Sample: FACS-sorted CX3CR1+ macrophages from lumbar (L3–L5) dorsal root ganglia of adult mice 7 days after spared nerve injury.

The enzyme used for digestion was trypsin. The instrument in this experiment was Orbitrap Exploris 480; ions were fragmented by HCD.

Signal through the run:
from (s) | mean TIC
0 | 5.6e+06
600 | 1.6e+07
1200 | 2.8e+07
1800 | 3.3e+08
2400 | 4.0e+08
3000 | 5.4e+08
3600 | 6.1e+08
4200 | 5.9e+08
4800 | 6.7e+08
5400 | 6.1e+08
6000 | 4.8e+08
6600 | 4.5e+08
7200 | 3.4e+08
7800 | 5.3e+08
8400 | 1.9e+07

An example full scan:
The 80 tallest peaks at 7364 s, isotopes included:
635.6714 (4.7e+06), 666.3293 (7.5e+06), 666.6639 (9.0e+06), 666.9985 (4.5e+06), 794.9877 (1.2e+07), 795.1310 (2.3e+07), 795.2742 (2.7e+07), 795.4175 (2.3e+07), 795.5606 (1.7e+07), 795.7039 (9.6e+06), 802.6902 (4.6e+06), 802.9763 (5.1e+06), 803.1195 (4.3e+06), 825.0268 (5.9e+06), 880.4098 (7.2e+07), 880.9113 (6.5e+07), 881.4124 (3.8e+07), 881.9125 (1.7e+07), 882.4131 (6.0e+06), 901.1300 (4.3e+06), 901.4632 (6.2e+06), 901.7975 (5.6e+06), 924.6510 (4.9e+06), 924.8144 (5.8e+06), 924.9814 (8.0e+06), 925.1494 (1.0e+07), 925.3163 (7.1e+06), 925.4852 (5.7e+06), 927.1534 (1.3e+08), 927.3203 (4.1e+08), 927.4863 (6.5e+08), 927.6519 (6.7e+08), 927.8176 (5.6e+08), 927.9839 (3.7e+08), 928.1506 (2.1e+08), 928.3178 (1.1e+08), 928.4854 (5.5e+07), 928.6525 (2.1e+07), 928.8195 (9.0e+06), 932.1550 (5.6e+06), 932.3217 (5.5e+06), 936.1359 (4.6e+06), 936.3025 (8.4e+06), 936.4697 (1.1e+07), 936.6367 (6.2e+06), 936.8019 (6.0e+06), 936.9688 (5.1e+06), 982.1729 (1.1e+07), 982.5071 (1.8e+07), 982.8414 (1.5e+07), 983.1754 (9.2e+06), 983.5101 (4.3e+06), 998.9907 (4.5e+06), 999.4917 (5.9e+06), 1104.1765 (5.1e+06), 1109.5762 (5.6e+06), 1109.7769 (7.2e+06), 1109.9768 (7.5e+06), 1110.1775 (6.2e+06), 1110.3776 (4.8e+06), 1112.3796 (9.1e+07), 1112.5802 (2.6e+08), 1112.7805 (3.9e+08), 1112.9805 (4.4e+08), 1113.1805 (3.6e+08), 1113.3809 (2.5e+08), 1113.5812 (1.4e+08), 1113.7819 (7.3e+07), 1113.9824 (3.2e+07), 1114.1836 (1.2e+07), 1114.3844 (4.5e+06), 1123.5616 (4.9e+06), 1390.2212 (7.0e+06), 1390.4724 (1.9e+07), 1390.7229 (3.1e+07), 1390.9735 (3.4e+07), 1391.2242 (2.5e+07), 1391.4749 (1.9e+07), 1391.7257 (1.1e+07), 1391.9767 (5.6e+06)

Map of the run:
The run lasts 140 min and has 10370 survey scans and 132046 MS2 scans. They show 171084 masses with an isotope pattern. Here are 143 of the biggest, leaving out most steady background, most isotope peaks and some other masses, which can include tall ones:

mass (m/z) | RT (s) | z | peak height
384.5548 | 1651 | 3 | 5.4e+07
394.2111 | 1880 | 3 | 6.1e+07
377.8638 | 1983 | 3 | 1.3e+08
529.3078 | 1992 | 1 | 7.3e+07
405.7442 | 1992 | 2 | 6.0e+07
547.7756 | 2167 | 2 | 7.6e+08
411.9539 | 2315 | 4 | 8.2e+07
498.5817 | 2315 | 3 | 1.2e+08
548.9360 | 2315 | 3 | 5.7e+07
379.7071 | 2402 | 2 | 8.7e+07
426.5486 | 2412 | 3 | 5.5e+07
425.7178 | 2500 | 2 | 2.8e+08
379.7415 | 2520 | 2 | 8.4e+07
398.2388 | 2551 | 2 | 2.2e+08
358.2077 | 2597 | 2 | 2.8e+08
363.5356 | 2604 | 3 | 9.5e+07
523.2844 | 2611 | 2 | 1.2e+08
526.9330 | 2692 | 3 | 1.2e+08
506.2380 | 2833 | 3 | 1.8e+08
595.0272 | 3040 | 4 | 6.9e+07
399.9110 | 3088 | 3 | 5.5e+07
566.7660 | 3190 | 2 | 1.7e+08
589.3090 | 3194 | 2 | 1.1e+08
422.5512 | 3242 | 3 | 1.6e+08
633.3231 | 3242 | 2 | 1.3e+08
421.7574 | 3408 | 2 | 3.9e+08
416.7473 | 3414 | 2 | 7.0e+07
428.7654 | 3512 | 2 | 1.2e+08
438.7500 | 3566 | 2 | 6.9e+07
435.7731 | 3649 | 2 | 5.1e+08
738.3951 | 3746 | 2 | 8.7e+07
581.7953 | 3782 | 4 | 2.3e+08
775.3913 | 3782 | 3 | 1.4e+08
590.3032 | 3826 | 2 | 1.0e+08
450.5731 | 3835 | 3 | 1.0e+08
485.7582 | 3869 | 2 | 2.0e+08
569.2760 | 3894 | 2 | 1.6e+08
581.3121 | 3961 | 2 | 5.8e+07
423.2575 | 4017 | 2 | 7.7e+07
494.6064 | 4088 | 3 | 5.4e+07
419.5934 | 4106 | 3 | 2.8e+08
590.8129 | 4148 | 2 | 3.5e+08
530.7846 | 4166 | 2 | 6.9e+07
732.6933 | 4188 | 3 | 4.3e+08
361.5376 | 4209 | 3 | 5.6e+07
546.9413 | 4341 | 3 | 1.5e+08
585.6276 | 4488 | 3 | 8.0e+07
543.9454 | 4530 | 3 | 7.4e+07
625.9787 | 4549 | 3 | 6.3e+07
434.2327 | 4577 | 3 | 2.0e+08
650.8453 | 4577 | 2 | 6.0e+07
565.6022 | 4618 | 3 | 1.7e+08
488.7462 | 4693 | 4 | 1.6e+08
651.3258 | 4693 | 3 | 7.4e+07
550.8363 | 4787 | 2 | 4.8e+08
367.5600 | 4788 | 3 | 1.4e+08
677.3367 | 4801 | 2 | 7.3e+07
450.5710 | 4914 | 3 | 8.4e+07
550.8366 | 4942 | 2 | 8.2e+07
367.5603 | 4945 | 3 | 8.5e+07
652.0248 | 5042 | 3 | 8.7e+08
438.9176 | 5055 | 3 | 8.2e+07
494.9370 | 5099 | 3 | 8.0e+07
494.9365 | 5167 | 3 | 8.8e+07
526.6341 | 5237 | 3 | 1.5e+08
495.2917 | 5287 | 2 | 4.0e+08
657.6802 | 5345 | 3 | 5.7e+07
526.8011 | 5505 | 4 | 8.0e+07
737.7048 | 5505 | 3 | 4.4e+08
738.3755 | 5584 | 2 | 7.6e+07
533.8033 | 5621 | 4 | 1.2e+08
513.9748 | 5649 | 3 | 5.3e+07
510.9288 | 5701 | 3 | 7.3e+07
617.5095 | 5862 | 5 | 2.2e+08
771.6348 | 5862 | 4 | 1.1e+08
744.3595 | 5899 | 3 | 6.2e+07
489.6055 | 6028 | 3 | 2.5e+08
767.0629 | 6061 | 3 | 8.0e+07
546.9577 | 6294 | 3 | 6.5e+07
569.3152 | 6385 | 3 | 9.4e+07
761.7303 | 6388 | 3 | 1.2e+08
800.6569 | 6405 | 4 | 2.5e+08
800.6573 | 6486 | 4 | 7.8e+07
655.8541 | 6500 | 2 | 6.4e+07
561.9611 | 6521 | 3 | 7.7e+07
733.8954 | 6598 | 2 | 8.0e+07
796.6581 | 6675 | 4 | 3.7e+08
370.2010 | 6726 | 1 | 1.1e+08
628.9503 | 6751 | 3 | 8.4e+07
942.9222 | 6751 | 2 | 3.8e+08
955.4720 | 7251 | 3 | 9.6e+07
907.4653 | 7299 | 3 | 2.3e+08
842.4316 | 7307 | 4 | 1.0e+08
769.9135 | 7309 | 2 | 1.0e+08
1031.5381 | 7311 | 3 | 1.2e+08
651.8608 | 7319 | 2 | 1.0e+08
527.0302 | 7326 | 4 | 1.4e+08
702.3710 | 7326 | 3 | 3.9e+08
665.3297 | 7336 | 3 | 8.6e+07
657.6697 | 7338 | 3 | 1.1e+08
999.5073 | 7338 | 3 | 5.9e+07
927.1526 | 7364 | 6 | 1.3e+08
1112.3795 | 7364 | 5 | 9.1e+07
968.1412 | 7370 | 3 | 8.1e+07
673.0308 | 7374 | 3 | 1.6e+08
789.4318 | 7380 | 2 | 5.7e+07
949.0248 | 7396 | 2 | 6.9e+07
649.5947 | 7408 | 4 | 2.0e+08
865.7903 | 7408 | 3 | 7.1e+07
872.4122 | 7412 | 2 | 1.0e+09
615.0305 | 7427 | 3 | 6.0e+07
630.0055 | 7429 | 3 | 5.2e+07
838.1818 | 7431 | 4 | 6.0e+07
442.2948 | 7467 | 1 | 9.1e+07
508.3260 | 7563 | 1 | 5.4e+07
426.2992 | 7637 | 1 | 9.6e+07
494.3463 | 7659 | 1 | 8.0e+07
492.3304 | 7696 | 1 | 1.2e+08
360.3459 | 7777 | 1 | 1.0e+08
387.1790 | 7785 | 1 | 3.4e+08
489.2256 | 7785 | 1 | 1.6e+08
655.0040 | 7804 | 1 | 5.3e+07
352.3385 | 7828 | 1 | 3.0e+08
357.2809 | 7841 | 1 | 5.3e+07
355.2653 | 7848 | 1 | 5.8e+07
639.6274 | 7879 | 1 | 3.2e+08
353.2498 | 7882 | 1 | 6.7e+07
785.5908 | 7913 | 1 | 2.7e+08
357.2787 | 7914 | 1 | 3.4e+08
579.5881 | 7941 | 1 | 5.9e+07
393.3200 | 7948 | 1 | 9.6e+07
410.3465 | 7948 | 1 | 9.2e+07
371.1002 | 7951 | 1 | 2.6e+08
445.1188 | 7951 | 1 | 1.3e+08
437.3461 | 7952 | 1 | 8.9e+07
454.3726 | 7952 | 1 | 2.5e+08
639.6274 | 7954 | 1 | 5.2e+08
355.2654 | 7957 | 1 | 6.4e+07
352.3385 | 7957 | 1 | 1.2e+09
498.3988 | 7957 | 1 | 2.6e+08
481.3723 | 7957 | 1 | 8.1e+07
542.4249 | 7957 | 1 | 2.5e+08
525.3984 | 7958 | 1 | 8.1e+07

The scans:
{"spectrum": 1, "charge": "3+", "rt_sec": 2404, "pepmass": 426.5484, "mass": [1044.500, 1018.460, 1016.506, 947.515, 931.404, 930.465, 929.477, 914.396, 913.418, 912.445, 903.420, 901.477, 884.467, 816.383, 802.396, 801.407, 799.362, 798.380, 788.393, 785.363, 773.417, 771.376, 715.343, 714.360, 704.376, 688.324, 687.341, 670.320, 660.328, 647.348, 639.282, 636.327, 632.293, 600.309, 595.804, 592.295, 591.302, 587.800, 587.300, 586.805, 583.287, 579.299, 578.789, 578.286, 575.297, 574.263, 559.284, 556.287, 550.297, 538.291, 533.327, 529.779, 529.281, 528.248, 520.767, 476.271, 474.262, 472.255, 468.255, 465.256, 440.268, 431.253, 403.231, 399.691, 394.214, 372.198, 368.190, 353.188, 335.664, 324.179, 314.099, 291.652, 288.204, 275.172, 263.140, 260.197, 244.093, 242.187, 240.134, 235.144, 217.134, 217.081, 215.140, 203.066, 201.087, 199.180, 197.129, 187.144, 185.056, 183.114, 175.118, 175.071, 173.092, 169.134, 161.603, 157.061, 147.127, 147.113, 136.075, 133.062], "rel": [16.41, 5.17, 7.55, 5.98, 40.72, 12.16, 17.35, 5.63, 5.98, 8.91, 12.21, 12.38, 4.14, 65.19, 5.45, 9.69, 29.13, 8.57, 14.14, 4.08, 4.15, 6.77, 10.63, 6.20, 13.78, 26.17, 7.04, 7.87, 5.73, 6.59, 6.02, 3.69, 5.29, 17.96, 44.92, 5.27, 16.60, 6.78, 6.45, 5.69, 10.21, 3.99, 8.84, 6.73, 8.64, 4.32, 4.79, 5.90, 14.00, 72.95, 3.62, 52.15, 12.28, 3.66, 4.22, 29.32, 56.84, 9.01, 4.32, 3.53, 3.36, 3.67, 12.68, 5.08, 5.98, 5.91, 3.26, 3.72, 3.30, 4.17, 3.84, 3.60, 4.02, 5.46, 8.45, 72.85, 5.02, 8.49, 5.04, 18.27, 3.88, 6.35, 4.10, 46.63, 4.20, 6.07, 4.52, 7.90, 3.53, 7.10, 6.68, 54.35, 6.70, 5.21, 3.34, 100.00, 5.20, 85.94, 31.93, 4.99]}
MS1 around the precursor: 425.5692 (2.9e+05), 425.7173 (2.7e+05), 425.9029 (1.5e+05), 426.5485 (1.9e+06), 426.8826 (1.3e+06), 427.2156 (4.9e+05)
ID: SDQSRLDSELK
Probability correct: 0.99
From: Keratin, type II cytoskeletal 1 (KRT1, P04264, Homo sapiens) (or a close relative), a common contaminant
Fragment matches: 147.113 y1 | 538.291 y9^2+ | 260.197 y2 | 474.262 y8^2+ | 175.071 a2 | 529.779 y9-NH3^2+ | 203.066 b2 | 595.804 y10^2+ | 476.271 y4 | 591.302 y5 | 704.376 y6 | 529.281 y9-H2O^2+ | 242.187 y2-H2O | 670.320 b6-NH3 | 687.341 b6 | 217.081 internal SE | 947.515 y8 | 372.198 internal QSR | 586.805 y10-H2O^2+ | 244.093 internal DQ | 574.263 b5 | 314.099 b3-NH3 | 465.256 y8-H2O^2+ | 185.056 b2-H2O | 335.664 b6-NH3^2+

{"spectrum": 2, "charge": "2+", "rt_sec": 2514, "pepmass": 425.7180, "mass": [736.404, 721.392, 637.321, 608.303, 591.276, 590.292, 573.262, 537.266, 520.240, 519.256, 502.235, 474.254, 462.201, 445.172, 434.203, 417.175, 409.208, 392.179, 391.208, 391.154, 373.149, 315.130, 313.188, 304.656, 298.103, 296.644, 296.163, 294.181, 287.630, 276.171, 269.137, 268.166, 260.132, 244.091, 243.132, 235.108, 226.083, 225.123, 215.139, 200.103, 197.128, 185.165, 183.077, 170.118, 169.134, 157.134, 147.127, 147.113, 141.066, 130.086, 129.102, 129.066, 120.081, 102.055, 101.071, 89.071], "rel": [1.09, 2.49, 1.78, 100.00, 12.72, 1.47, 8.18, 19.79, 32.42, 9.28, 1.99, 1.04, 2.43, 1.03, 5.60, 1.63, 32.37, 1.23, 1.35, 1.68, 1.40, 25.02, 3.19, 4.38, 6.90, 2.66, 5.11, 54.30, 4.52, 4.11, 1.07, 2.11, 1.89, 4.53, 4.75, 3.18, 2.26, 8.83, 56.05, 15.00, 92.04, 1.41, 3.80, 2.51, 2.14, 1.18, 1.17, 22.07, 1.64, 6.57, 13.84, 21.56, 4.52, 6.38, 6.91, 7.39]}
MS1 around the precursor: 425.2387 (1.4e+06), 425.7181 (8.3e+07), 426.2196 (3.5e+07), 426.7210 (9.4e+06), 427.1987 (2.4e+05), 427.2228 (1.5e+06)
ID: EIAQDFK
Probability correct: 0.99
From: Histone H3.3 (H3-3a, P84244) (or a close relative)
Fragment matches: 608.303 y5 | 215.139 a2 | 294.181 y2 | 520.240 y4-NH3 | 409.208 y3 | 315.130 internal AQD | 147.113 y1 | 537.266 y4 | 200.103 internal AQ | 129.102 y1-H2O | 591.276 y5-NH3 | 519.256 y4-H2O | 225.123 b2-H2O | 101.071 Imm-Q | 130.086 y1-NH3 | 102.055 a1 | 296.163 b3-H2O | 243.132 b2 | 244.091 internal QD | 120.081 Imm-F | 304.656 y5^2+ | 276.171 y2-H2O | 313.188 internal IAQ | 721.392 y6 | 462.201 internal AQDF | 260.132 y4-H2O^2+ | 590.292 y5-H2O | 392.179 y3-NH3 | 269.137 y4^2+

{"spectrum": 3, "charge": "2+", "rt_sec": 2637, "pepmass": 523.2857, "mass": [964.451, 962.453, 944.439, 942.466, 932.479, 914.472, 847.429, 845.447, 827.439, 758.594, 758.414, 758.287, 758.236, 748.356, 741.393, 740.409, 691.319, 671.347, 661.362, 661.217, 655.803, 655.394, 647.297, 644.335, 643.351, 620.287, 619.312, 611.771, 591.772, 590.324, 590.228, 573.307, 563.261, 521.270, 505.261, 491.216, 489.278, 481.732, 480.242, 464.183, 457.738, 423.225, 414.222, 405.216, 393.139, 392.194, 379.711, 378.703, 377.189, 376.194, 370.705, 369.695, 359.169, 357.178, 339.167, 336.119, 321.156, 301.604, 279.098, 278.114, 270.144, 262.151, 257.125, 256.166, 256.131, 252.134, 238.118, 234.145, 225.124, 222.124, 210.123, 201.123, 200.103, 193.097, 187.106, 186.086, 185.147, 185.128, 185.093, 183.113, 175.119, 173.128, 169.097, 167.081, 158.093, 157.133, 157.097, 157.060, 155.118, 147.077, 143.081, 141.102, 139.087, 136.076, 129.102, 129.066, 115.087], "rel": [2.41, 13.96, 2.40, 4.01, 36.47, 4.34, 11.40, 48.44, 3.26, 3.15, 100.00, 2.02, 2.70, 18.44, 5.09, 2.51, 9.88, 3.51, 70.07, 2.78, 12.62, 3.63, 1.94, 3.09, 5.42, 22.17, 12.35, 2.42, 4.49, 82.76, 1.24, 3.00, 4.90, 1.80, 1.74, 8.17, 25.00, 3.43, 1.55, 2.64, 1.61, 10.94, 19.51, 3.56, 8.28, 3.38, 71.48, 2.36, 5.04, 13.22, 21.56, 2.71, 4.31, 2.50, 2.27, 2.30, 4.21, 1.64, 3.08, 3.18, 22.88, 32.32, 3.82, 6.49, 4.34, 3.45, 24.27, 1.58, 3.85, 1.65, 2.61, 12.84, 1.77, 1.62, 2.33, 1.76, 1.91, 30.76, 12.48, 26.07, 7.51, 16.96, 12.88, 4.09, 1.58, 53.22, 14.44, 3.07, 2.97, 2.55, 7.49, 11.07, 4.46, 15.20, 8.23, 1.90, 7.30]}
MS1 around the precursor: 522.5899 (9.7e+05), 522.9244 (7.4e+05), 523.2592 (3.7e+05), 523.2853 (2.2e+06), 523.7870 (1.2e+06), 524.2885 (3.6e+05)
ID: LSSPATLNSR
Probability correct: 0.99
From: Trypsin (P00761, Sus scrofa), a common contaminant
Fragment matches: 758.414 y7 | 590.324 y5 | 379.711 y7^2+ | 661.362 y6 | 845.447 y8 | 932.479 y9 | 262.151 y2 | 183.113 b2-H2O | 489.278 y4 | 238.118 internal SPA-H2O | 270.144 b3-H2O | 370.705 y7-H2O^2+ | 414.222 y8-H2O^2+ | 173.128 a2 | 157.097 internal SP-CO | 376.194 y3 | 169.097 internal PA | 201.123 b2 | 185.093 internal SP | 141.102 internal PA-CO | 423.225 y8^2+ | 175.119 y1 | 643.351 y6-H2O | 741.393 y7-NH3 | 256.131 internal SPA | 914.472 y9-H2O | 359.169 y3-NH3 | 167.081 internal SP-H2O | 827.439 y8-H2O | 644.335 y6-NH3 | 740.409 y7-H2O | 357.178 internal SPAT | 457.738 y9-H2O^2+ | 158.093 y1-NH3

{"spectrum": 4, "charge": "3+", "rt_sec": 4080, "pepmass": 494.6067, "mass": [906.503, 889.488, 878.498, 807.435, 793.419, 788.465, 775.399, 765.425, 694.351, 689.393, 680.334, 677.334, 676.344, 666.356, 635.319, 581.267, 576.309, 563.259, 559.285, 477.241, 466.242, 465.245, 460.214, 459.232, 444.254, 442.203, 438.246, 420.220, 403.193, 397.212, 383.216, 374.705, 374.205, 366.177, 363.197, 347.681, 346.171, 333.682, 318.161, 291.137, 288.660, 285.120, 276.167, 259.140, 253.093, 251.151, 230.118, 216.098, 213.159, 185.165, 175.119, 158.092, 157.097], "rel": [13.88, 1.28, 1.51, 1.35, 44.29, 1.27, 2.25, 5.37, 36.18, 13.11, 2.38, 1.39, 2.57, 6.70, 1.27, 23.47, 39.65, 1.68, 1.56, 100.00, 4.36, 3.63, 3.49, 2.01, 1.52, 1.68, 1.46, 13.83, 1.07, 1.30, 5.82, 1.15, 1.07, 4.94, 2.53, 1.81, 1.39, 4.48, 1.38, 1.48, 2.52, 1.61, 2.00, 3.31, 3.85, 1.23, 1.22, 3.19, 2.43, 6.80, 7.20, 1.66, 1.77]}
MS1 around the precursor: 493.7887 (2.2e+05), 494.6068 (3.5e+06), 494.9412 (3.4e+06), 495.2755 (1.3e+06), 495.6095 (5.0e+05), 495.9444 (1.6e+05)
ID: SQIHDIVLVGGSTR
Probability correct: 0.99
From: Heat shock cognate 71 kDa protein (Hspa8, P63017)
Fragment matches: 477.241 y5 | 793.419 b7 | 576.309 y6 | 694.351 b6 | 581.267 b5 | 906.503 b8 | 420.220 y4 | 689.393 y7 | 175.119 y1 | 185.165 internal IV-CO | 666.356 a6 | 765.425 a7 | 366.177 internal IHD | 466.242 b4 | 253.093 internal HD | 465.245 internal HDIV | 460.214 y5-NH3 | 259.140 y2-NH3 | 216.098 b2 | 676.344 b6-H2O | 363.197 y3 | 288.660 y6^2+ | 213.159 internal IV | 459.232 y5-H2O | 276.167 y2 | 347.681 b6^2+ | 157.097 internal VG | 563.259 b5-H2O | 158.092 y1-NH3 | 559.285 y6-NH3 | 291.137 b5^2+ | 438.246 a4 | 346.171 y3-NH3 | 397.212 b7^2+ | 788.465 y8 | 251.151 internal IH | 230.118 y5-H2O^2+ | 403.193 y4-NH3

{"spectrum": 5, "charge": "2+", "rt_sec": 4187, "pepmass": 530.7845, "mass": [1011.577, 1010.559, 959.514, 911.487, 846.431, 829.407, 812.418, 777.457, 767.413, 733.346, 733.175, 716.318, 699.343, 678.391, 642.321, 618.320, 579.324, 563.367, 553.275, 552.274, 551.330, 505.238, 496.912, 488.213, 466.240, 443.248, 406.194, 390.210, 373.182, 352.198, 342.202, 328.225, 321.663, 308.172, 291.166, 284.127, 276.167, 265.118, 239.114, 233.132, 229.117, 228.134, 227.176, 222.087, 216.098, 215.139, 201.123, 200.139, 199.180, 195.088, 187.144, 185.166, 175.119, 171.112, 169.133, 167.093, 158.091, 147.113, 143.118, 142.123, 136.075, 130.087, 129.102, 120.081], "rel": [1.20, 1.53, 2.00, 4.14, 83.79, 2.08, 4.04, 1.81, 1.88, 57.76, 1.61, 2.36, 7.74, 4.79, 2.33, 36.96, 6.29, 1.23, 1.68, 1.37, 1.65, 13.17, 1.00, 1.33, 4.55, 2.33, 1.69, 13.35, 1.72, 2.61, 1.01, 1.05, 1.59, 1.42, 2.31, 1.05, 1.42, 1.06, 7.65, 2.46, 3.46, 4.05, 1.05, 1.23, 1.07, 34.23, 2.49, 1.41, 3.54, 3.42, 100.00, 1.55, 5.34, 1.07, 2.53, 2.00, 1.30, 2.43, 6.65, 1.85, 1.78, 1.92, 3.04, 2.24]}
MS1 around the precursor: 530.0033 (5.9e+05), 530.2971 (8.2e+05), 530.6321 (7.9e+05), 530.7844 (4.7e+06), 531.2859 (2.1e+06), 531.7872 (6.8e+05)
ID: TLLDIDNTR
Probability correct: 0.99
From: Keratin, type I cytoskeletal 9 (KRT9, P35527, Homo sapiens) (or a close relative), a common contaminant
Fragment matches: 187.144 a2 | 846.431 y7 | 733.346 y6 | 618.320 y5 | 215.139 b2 | 390.210 y3 | 505.238 y4 | 175.119 y1 | 199.180 internal LL-CO | 229.117 internal LD | 201.123 internal LD-CO | 716.318 y6-NH3 | 443.248 b4 | 829.407 y7-NH3 | 959.514 y8 | 373.182 y3-NH3 | 276.167 y2 | 488.213 y4-NH3 | 158.091 y1-NH3 | 216.098 internal NT | 227.176 internal LL | 328.225 b3 | 342.202 internal LLD

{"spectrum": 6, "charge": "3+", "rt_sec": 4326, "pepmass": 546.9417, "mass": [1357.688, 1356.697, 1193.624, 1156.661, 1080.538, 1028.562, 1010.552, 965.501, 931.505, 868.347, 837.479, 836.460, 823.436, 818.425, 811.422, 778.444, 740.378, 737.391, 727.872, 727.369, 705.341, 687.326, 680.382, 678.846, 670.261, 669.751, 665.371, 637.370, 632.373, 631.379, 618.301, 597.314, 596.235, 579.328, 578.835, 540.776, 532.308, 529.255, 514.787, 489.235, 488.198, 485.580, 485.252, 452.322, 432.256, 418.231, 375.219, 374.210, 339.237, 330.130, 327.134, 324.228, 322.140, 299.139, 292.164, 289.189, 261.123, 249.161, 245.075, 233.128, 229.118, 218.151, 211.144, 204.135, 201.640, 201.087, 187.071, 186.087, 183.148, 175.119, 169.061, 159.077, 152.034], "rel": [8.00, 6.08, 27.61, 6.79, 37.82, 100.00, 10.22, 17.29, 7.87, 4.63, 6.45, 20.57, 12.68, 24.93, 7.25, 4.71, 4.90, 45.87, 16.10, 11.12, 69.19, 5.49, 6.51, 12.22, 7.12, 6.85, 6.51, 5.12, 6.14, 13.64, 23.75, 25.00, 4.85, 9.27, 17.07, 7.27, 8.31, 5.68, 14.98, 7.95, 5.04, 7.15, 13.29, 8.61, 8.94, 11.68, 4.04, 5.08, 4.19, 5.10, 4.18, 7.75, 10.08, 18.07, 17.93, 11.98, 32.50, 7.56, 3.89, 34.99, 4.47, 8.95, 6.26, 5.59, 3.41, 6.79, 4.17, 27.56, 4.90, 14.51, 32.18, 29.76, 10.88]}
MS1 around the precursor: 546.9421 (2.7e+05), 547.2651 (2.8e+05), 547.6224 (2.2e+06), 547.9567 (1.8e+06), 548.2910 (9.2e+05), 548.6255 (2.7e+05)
ID: GQPYIDEVGTFKER
Probability correct: 0.99
From: Myelin protein P0 (Mpz, A0A5F8MPM4)
Fragment matches: 737.391 y6 | 1080.538 y9 | 169.061 b2-NH3 | 1193.624 y10 | 186.087 b2 | 597.314 y10^2+ | 836.460 y7 | 965.501 y8 | 727.872 y12^2+ isotope | 175.119 y1 | 485.252 y12^3+ | 678.846 y11^2+ | 727.369 y12^2+ | 579.328 y4 | 432.256 y3 | 489.235 internal PYID | 540.776 y9^2+ | 680.382 y5 | 1356.697 y11 | 374.210 internal PYI
Probably mixed in: SAYYKPLLSAEEAAK [z=3] - 159.077 b2 | 218.151 y2 | 289.189 y3 | 322.140 b3 | 418.231 y4 | 705.341 y7 | 818.425 y8 | 823.436 b7 | 1028.562 y10 | 1156.661 y11

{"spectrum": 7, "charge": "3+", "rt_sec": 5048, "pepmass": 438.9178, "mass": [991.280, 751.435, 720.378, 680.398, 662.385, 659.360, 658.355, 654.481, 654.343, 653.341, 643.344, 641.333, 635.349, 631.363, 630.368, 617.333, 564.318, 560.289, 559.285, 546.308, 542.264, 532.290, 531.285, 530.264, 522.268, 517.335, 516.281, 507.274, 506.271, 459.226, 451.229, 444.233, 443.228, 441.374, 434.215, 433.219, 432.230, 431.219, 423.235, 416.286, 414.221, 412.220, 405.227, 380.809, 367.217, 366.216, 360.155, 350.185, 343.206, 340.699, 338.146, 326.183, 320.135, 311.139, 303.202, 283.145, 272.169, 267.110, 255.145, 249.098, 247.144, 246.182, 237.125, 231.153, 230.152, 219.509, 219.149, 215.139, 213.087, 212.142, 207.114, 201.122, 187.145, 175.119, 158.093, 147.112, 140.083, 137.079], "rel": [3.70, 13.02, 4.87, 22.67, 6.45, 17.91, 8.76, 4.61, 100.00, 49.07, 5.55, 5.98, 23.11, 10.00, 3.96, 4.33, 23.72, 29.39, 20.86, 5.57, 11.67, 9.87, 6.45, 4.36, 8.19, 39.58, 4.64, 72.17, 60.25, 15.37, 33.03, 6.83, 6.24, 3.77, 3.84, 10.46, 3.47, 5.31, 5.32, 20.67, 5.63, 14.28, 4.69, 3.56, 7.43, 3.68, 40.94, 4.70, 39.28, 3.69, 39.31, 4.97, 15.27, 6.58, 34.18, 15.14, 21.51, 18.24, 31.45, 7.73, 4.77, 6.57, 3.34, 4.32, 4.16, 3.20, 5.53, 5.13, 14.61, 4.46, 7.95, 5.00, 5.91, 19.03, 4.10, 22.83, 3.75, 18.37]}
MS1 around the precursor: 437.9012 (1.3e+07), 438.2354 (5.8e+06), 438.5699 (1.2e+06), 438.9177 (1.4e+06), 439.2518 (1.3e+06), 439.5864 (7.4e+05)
ID: EHALLAYTLGVK
Probability correct: 0.99
From: Elongation factor 1-alpha 1 (Eef1a1, P10126) (or a close relative)
Fragment matches: 517.335 y5 | 338.146 b3 | 303.202 y3 | 451.229 b4 | 564.318 b5 | 635.349 b6 | 147.112 y1 | 680.398 y6 | 416.286 y4 | 267.110 b2 | 320.135 b3-H2O | 751.435 y7 | 433.219 b4-H2O | 249.098 b2-H2O | 367.217 y7-H2O^2+ | 246.182 y2 | 662.385 y6-H2O | 546.308 b5-H2O | 423.235 a4 | 617.333 b6-H2O | 340.699 y6^2+
Probably mixed in: KAPDFVFYAPR [z=3] - 175.119 y1 | 272.169 y2 | 343.206 y3 | 412.220 b4 | 506.271 y4 | 559.285 b5 | 653.341 y5 | 658.355 b6

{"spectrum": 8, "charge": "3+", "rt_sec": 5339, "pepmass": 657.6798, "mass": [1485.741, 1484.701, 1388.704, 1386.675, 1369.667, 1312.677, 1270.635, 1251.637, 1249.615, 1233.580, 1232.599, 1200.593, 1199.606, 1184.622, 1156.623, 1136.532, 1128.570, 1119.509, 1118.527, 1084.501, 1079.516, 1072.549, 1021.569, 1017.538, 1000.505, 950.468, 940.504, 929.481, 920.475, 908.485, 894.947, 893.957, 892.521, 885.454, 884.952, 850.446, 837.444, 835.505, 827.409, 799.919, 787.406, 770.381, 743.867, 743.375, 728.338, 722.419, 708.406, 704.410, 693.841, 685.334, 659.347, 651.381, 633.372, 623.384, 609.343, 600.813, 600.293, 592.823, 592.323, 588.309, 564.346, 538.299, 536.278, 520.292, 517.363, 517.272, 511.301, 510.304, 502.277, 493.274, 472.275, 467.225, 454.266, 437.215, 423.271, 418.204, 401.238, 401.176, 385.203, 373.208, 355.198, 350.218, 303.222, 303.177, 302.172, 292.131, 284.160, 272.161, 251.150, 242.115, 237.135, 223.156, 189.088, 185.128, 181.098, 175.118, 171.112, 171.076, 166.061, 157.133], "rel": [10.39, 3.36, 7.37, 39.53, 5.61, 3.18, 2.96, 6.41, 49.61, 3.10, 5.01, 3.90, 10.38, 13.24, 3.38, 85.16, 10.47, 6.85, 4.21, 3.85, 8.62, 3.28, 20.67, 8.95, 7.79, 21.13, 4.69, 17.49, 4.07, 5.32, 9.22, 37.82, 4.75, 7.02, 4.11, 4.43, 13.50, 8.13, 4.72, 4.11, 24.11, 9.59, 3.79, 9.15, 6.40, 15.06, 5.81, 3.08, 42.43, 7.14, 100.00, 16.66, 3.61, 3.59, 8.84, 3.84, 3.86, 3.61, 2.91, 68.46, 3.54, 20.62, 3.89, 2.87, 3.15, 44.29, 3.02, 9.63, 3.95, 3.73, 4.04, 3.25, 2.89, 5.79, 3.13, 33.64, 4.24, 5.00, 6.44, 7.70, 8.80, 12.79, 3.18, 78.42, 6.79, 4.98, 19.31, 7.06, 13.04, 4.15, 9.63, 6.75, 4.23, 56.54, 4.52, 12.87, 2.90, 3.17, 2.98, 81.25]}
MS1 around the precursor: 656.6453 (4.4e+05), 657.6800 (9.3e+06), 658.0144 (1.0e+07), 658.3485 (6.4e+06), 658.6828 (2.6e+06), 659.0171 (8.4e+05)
ID: LASTLVHLGEYQAAVDGAR
Probability correct: 0.99
From: Clathrin heavy chain 1 (Cltc, Q68FD5)
Fragment matches: 659.347 y7 | 1136.532 y11 | 157.133 a2 | 303.177 y3 | 588.309 y6 | 185.128 b2 | 1249.615 y12 | 517.272 y5 | 693.841 y13^2+ | 1386.675 y13 | 893.957 y17^2+ | 418.204 y4 | 787.406 y8 | 950.468 y9 | 1021.569 b10 | 284.160 internal STL-H2O | 929.481 y18^2+ | 722.419 b7 | 1184.622 b11 | 251.150 internal HL | 175.118 y1 | 350.218 internal LVH | 1485.741 y14 | 237.135 internal VH | 770.381 y8-NH3 | 743.375 y14^2+ | 355.198 b4-H2O | 1079.516 y10 | 835.505 b8 | 373.208 b4 | 685.334 y13-NH3^2+ | 272.161 b3 | 885.454 y17-H2O^2+ isotope | 1119.509 y11-NH3 | 302.172 internal STL | 223.156 internal HL-CO | 385.203 y8-H2O^2+ | 437.215 internal HLGE | 1232.599 y12-NH3 | 401.176 y4-NH3 | 292.131 internal YQ | 892.521 b9 | 850.446 y16^2+ | 401.238 internal STLV | 189.088 internal ST | 1118.527 y11-H2O | 799.919 y15^2+ | 884.952 y17-H2O^2+ | 920.475 y18-H2O^2+ | 502.277 b10-H2O^2+ | 592.823 b11^2+ | 467.225 y9-NH3^2+ | 1312.677 b12 | 171.076 internal ST-H2O | 704.410 b7-H2O | 171.112 internal LG

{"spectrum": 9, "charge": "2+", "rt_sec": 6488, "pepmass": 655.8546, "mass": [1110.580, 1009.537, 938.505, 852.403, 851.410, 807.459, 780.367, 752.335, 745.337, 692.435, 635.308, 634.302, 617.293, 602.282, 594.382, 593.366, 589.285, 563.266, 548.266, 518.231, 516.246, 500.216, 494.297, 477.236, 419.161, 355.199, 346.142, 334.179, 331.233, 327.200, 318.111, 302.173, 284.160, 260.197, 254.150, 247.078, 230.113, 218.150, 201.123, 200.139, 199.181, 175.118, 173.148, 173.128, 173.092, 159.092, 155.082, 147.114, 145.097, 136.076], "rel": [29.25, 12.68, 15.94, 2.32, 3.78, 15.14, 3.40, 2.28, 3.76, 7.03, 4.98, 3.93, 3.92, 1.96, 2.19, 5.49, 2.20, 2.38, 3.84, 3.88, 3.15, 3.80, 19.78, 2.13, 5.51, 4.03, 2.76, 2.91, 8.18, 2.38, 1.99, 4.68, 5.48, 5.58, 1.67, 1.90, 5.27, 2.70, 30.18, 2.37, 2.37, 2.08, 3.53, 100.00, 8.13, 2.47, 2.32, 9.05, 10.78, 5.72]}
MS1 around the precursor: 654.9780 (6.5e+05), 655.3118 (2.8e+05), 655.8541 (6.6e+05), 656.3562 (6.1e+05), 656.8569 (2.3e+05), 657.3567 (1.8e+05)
ID: TVTAMDVVYALK
Probability correct: 0.99
From: Histone H4 (H4c1, P62806)
Fragment matches: 173.128 a2 | 201.123 b2 | 1110.580 y10 | 494.297 y4 | 938.505 y8 | 807.459 y7 | 1009.537 y9 | 145.097 internal TA-CO | 147.114 y1 | 331.233 y3 | 173.092 internal TA | 692.435 y6 | 136.076 Imm-Y | 260.197 y2 | 419.161 internal TAMD | 593.366 y5 | 284.160 b3-H2O | 302.173 b3 | 355.199 b4-H2O | 334.179 internal VYA | 346.142 internal MDV | 155.082 internal TA-H2O | 477.236 internal DVVY | 318.111 internal AMD

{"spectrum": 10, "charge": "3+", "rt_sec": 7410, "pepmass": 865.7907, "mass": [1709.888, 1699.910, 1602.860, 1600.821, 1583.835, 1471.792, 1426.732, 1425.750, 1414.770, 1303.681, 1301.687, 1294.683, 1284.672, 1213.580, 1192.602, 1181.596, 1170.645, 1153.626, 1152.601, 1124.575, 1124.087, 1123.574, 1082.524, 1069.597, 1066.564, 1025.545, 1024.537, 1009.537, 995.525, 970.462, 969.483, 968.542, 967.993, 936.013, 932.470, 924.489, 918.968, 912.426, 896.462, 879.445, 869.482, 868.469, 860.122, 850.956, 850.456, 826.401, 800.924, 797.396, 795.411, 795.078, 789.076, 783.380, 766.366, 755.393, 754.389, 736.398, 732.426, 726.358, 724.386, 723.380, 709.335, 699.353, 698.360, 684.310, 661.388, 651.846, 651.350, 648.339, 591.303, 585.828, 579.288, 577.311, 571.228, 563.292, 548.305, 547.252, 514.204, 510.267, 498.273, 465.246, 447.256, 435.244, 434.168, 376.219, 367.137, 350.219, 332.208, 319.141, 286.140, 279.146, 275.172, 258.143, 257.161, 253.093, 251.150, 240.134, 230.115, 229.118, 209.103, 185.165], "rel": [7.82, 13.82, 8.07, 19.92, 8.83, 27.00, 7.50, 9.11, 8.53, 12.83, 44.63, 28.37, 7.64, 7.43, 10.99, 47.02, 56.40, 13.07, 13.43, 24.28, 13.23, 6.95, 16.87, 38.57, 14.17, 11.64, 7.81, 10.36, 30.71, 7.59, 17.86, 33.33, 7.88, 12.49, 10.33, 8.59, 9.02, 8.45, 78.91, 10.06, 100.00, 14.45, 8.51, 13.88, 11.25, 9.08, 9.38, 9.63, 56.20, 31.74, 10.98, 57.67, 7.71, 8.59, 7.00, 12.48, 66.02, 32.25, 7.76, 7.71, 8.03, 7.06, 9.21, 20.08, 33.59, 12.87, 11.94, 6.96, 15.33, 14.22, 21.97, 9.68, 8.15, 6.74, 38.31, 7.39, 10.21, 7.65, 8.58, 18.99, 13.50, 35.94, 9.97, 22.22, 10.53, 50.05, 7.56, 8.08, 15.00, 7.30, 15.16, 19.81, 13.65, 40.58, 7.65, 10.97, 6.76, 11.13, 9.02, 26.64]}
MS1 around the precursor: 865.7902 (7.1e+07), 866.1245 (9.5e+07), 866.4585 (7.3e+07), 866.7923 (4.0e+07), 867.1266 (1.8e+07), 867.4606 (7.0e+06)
ID: VIHDNFGIVEGLMTTVHAITATQK
Probability correct: 0.99
From: Glyceraldehyde-3-phosphate dehydrogenase (Gapdh, P16858)
Fragment matches: 869.482 y8 | 896.462 b8 | 732.426 y7 | 783.380 b7 | 1170.645 y11 | 795.411 y22^3+ isotope | 350.219 b3 | 1181.596 b11 | 1301.687 y12 | 253.093 internal HD | 1069.597 y10 | 548.305 y5 | 435.244 y8^2+ | 661.388 y6 | 968.542 y9 | 726.358 b6 | 795.078 y22^3+ | 995.525 b9 | 1294.683 b12 | 1471.792 y14 | 185.165 a2 | 1124.575 b10 | 376.219 y3 | 579.288 b5 | 1600.821 y15 | 258.143 y2-NH3 | 465.246 b4 | 591.303 b11^2+ | 275.172 y2 | 286.140 internal VEG | 868.469 a8 | 585.828 y11^2+ | 850.956 y16^2+ isotope | 1699.910 y16 | 257.161 y2-H2O | 447.256 y4 | 1152.601 b22-NH3^2+ | 1153.626 y11-NH3 | 736.398 y14^2+ | 651.350 y12^2+ | 850.456 y16^2+ | 229.118 internal VE | 367.137 internal HDN | 932.470 b17^2+ | 514.204 internal HDNF | 879.445 b8-NH3 | 434.168 internal DNFG | 577.311 y11-NH3^2+ | 800.924 y15^2+ | 698.360 a6 | 209.103 internal HA | 498.273 b9^2+ | 1414.770 y13 | 860.122 prec-NH3^3+ | 319.141 internal NFG | 709.335 b6-NH3 | 967.993 b18^2+ | 1024.537 b19^2+ | 251.150 internal IH | 1284.672 y12-NH3 | 332.208 b3-H2O | 1123.574 y21^2+ | 230.115 internal TQ

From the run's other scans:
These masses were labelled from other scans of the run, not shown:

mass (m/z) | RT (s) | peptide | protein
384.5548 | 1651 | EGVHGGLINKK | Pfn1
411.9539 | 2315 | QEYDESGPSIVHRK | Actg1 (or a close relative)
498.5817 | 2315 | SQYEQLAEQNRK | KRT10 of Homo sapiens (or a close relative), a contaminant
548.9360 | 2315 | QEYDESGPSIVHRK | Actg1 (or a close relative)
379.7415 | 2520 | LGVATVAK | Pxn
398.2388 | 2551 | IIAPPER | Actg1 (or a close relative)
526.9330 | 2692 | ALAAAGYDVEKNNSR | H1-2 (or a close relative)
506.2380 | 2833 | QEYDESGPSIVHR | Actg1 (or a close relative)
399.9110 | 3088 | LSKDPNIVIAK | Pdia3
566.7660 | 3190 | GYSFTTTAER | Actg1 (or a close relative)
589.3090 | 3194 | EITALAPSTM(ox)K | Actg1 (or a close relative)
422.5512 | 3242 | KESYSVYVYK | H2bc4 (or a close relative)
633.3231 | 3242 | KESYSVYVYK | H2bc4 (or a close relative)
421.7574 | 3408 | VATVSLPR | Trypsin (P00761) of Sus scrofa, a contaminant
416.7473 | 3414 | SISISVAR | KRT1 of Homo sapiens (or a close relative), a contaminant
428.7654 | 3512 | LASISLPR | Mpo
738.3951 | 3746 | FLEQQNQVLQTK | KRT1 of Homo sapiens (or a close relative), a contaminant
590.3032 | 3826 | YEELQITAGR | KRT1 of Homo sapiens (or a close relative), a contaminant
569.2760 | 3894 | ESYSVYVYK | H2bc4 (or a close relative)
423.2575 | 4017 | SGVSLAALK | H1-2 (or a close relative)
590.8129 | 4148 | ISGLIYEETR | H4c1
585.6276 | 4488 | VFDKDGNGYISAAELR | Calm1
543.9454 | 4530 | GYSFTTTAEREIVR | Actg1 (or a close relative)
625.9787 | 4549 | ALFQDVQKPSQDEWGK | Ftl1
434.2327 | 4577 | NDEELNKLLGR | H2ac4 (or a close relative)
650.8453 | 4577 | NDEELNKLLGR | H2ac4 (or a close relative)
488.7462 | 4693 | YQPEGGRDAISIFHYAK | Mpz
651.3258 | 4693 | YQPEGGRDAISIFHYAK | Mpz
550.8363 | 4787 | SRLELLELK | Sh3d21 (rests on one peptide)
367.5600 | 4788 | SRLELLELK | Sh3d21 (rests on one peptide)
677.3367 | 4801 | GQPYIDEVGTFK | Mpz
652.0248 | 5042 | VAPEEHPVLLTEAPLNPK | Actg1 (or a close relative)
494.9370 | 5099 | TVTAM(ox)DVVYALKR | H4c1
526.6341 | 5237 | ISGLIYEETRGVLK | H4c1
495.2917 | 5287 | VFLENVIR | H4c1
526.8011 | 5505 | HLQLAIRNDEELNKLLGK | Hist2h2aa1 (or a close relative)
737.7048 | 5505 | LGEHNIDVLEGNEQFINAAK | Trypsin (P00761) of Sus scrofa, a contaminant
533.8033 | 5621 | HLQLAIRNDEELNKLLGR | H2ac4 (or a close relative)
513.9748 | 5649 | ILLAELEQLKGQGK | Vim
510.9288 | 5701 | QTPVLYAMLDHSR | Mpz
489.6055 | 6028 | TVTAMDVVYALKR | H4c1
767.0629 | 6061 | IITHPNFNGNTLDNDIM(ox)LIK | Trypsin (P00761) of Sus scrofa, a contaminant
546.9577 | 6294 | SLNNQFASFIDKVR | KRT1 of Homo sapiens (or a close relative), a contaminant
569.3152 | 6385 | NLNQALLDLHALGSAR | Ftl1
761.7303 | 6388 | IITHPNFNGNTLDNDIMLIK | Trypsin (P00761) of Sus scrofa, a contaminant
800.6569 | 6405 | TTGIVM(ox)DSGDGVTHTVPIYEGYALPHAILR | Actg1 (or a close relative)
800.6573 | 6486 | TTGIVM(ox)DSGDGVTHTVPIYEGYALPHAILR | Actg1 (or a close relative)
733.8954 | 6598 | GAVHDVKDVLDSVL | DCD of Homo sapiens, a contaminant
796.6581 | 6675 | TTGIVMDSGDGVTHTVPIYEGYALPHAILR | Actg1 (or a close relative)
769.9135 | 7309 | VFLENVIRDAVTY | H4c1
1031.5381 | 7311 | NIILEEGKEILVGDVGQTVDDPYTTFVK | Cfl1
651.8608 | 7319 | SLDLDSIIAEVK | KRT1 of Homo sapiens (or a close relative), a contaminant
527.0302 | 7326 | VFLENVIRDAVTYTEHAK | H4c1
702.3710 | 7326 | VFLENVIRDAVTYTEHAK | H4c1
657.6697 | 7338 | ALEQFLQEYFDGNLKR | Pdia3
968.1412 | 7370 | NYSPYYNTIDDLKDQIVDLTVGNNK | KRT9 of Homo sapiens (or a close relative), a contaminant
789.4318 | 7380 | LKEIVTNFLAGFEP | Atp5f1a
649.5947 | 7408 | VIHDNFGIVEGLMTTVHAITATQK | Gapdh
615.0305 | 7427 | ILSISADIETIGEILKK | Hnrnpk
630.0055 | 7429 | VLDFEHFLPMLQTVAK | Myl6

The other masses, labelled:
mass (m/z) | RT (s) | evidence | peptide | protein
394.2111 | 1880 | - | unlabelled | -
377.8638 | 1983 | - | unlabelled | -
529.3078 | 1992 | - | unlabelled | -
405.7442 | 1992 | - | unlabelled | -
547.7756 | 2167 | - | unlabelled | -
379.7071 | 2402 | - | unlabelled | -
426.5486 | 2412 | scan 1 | SDQSRLDSELK | KRT1 of Homo sapiens (or a close relative), a contaminant
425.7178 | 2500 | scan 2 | EIAQDFK | H3-3a (or a close relative)
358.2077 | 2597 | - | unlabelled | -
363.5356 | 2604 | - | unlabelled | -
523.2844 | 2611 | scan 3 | LSSPATLNSR | Trypsin (P00761) of Sus scrofa, a contaminant
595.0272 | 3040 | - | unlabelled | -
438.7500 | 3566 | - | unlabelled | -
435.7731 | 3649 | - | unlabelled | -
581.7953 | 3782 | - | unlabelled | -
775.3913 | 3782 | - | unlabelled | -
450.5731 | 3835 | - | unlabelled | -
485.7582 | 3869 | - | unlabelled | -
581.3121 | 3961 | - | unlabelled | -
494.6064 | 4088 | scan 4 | SQIHDIVLVGGSTR | Hspa8
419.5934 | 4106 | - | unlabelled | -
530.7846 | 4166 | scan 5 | TLLDIDNTR | KRT9 of Homo sapiens (or a close relative), a contaminant
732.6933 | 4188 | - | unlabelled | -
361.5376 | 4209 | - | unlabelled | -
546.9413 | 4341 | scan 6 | GQPYIDEVGTFKER | Mpz
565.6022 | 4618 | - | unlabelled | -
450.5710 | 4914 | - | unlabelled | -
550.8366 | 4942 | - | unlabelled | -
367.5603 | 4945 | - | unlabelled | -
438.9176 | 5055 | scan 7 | EHALLAYTLGVK | Eef1a1 (or a close relative)
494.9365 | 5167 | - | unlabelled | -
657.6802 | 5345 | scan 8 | LASTLVHLGEYQAAVDGAR | Cltc
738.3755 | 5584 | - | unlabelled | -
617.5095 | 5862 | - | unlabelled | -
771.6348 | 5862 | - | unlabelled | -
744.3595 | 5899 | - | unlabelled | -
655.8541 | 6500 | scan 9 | TVTAMDVVYALK | H4c1
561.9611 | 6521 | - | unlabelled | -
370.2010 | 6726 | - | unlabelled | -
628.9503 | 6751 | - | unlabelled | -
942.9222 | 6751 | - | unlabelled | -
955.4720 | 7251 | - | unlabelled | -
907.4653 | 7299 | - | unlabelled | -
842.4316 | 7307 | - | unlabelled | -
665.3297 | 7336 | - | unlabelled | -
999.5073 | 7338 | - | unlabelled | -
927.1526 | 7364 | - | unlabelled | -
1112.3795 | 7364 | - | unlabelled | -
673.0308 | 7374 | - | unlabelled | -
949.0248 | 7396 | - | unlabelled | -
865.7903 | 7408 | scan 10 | VIHDNFGIVEGLMTTVHAITATQK | Gapdh
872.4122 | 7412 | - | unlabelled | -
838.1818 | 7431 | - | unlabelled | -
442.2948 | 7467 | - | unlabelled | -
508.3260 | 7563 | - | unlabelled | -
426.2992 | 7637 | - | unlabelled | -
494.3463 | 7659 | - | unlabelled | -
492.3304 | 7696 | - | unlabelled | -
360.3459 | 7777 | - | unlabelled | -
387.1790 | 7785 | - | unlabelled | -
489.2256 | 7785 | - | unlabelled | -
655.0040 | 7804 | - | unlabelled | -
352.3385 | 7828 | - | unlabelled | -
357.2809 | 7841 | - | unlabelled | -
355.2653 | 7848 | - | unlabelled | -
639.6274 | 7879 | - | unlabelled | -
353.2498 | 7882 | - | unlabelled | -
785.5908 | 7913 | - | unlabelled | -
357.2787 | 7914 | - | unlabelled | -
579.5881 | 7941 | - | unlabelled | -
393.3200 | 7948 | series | likely an ethoxylated polymer, one of a series with steps of C2H4O | -
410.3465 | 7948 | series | likely an ethoxylated polymer, one of a series with steps of C2H4O | -
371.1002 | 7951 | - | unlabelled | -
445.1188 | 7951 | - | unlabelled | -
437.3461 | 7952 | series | likely an ethoxylated polymer, one of a series with steps of C2H4O | -
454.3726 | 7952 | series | likely an ethoxylated polymer, one of a series with steps of C2H4O | -
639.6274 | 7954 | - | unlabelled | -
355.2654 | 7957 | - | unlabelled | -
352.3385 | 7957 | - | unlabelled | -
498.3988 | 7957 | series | likely an ethoxylated polymer, one of a series with steps of C2H4O | -
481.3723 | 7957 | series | likely an ethoxylated polymer, one of a series with steps of C2H4O | -
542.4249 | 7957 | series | likely an ethoxylated polymer, one of a series with steps of C2H4O | -
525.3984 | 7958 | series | likely an ethoxylated polymer, one of a series with steps of C2H4O | -

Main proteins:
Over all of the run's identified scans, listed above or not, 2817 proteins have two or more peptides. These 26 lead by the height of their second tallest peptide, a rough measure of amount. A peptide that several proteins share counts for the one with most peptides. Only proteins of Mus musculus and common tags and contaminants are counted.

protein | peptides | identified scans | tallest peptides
Actin, cytoplasmic 2 (Actg1, P63260) (or a close relative) | 100 | 350 | 8.7e+08 5.2e+08 3.7e+08
Histone H4 (H4c1, P62806) | 34 | 156 | 4.8e+08 4.0e+08 3.9e+08
Trypsin (P00761, Sus scrofa), a common contaminant | 9 | 37 | 4.4e+08 3.9e+08 1.2e+08
Histone H2A type 1-B (H2ac4, C0HKE1) (or a close relative) | 18 | 80 | 7.5e+08 3.4e+08 2.7e+08
Histone H2B type 1-C/E/G (H2bc4, Q6ZWY9) (or a close relative) | 19 | 63 | 8.9e+08 2.9e+08 1.6e+08
Histone H3.3 (H3-3a, P84244) (or a close relative) | 13 | 25 | 4.1e+08 2.8e+08 2.3e+08
Myelin protein P0 (Mpz, A0A5F8MPM4) | 30 | 104 | 1.6e+08 1.5e+08 7.3e+07
Keratin, type II cytoskeletal 1 (KRT1, P04264, Homo sapiens), a common contaminant | 59 | 124 | 1.0e+08 1.0e+08 8.7e+07
Histone H2A type 2-A (Hist2h2aa1, Q6GSS7) (or a close relative) | 4 | 28 | 8.9e+07 8.0e+07 2.0e+06
Histone H1.2 (H1-2, P15864) | 27 | 45 | 1.2e+08 7.7e+07 7.0e+07
Keratin, type I cytoskeletal 9 (KRT9, P35527, Homo sapiens), a common contaminant | 43 | 125 | 8.1e+07 6.9e+07 5.2e+07
Ferritin light chain 1 (Ftl1, P29391) | 17 | 40 | 9.4e+07 6.3e+07 4.4e+07
Elongation factor 1-alpha 1 (Eef1a1, P10126) | 31 | 68 | 8.2e+07 5.9e+07 3.6e+07
Protein disulfide-isomerase A3 (Pdia3, P27773) | 48 | 92 | 1.1e+08 5.5e+07 2.4e+07
Heat shock cognate 71 kDa protein (Hspa8, P63017) | 42 | 112 | 5.8e+07 5.4e+07 5.0e+07
Profilin-1 (Pfn1, P62962) | 17 | 50 | 5.4e+07 5.1e+07 3.3e+07
Keratin, type I cytoskeletal 10 (KRT10, P13645, Homo sapiens), a common contaminant | 40 | 66 | 1.2e+08 5.0e+07 4.8e+07
Myelin basic protein (Mbp, P04370) | 10 | 36 | 6.2e+07 4.6e+07 2.9e+07
Glyceraldehyde-3-phosphate dehydrogenase (Gapdh, P16858) | 27 | 75 | 2.0e+08 4.4e+07 3.3e+07
Heat shock protein HSP 90-beta (Hsp90ab1, P11499) | 48 | 99 | 5.2e+07 4.3e+07 2.7e+07
Dermcidin (DCD, P81605, Homo sapiens), a common contaminant | 8 | 16 | 8.0e+07 4.3e+07 3.5e+07
Tubulin beta-2A chain (Tubb2a, Q7TMM9) | 35 | 88 | 4.3e+07 4.2e+07 2.7e+07
Cathepsin D (Ctsd, P18242) | 20 | 42 | 6.9e+07 4.0e+07 2.8e+07
High mobility group protein B1 (Hmgb1, P63158) | 13 | 36 | 4.1e+07 4.0e+07 1.1e+07
ATP synthase F(1) complex catalytic subunit beta, mitochondrial (Atp5f1b, P56480) | 33 | 102 | 4.4e+07 3.9e+07 3.2e+07
Endoplasmic reticulum chaperone BiP (Hspa5, P20029) | 52 | 102 | 4.4e+07 3.7e+07 2.7e+07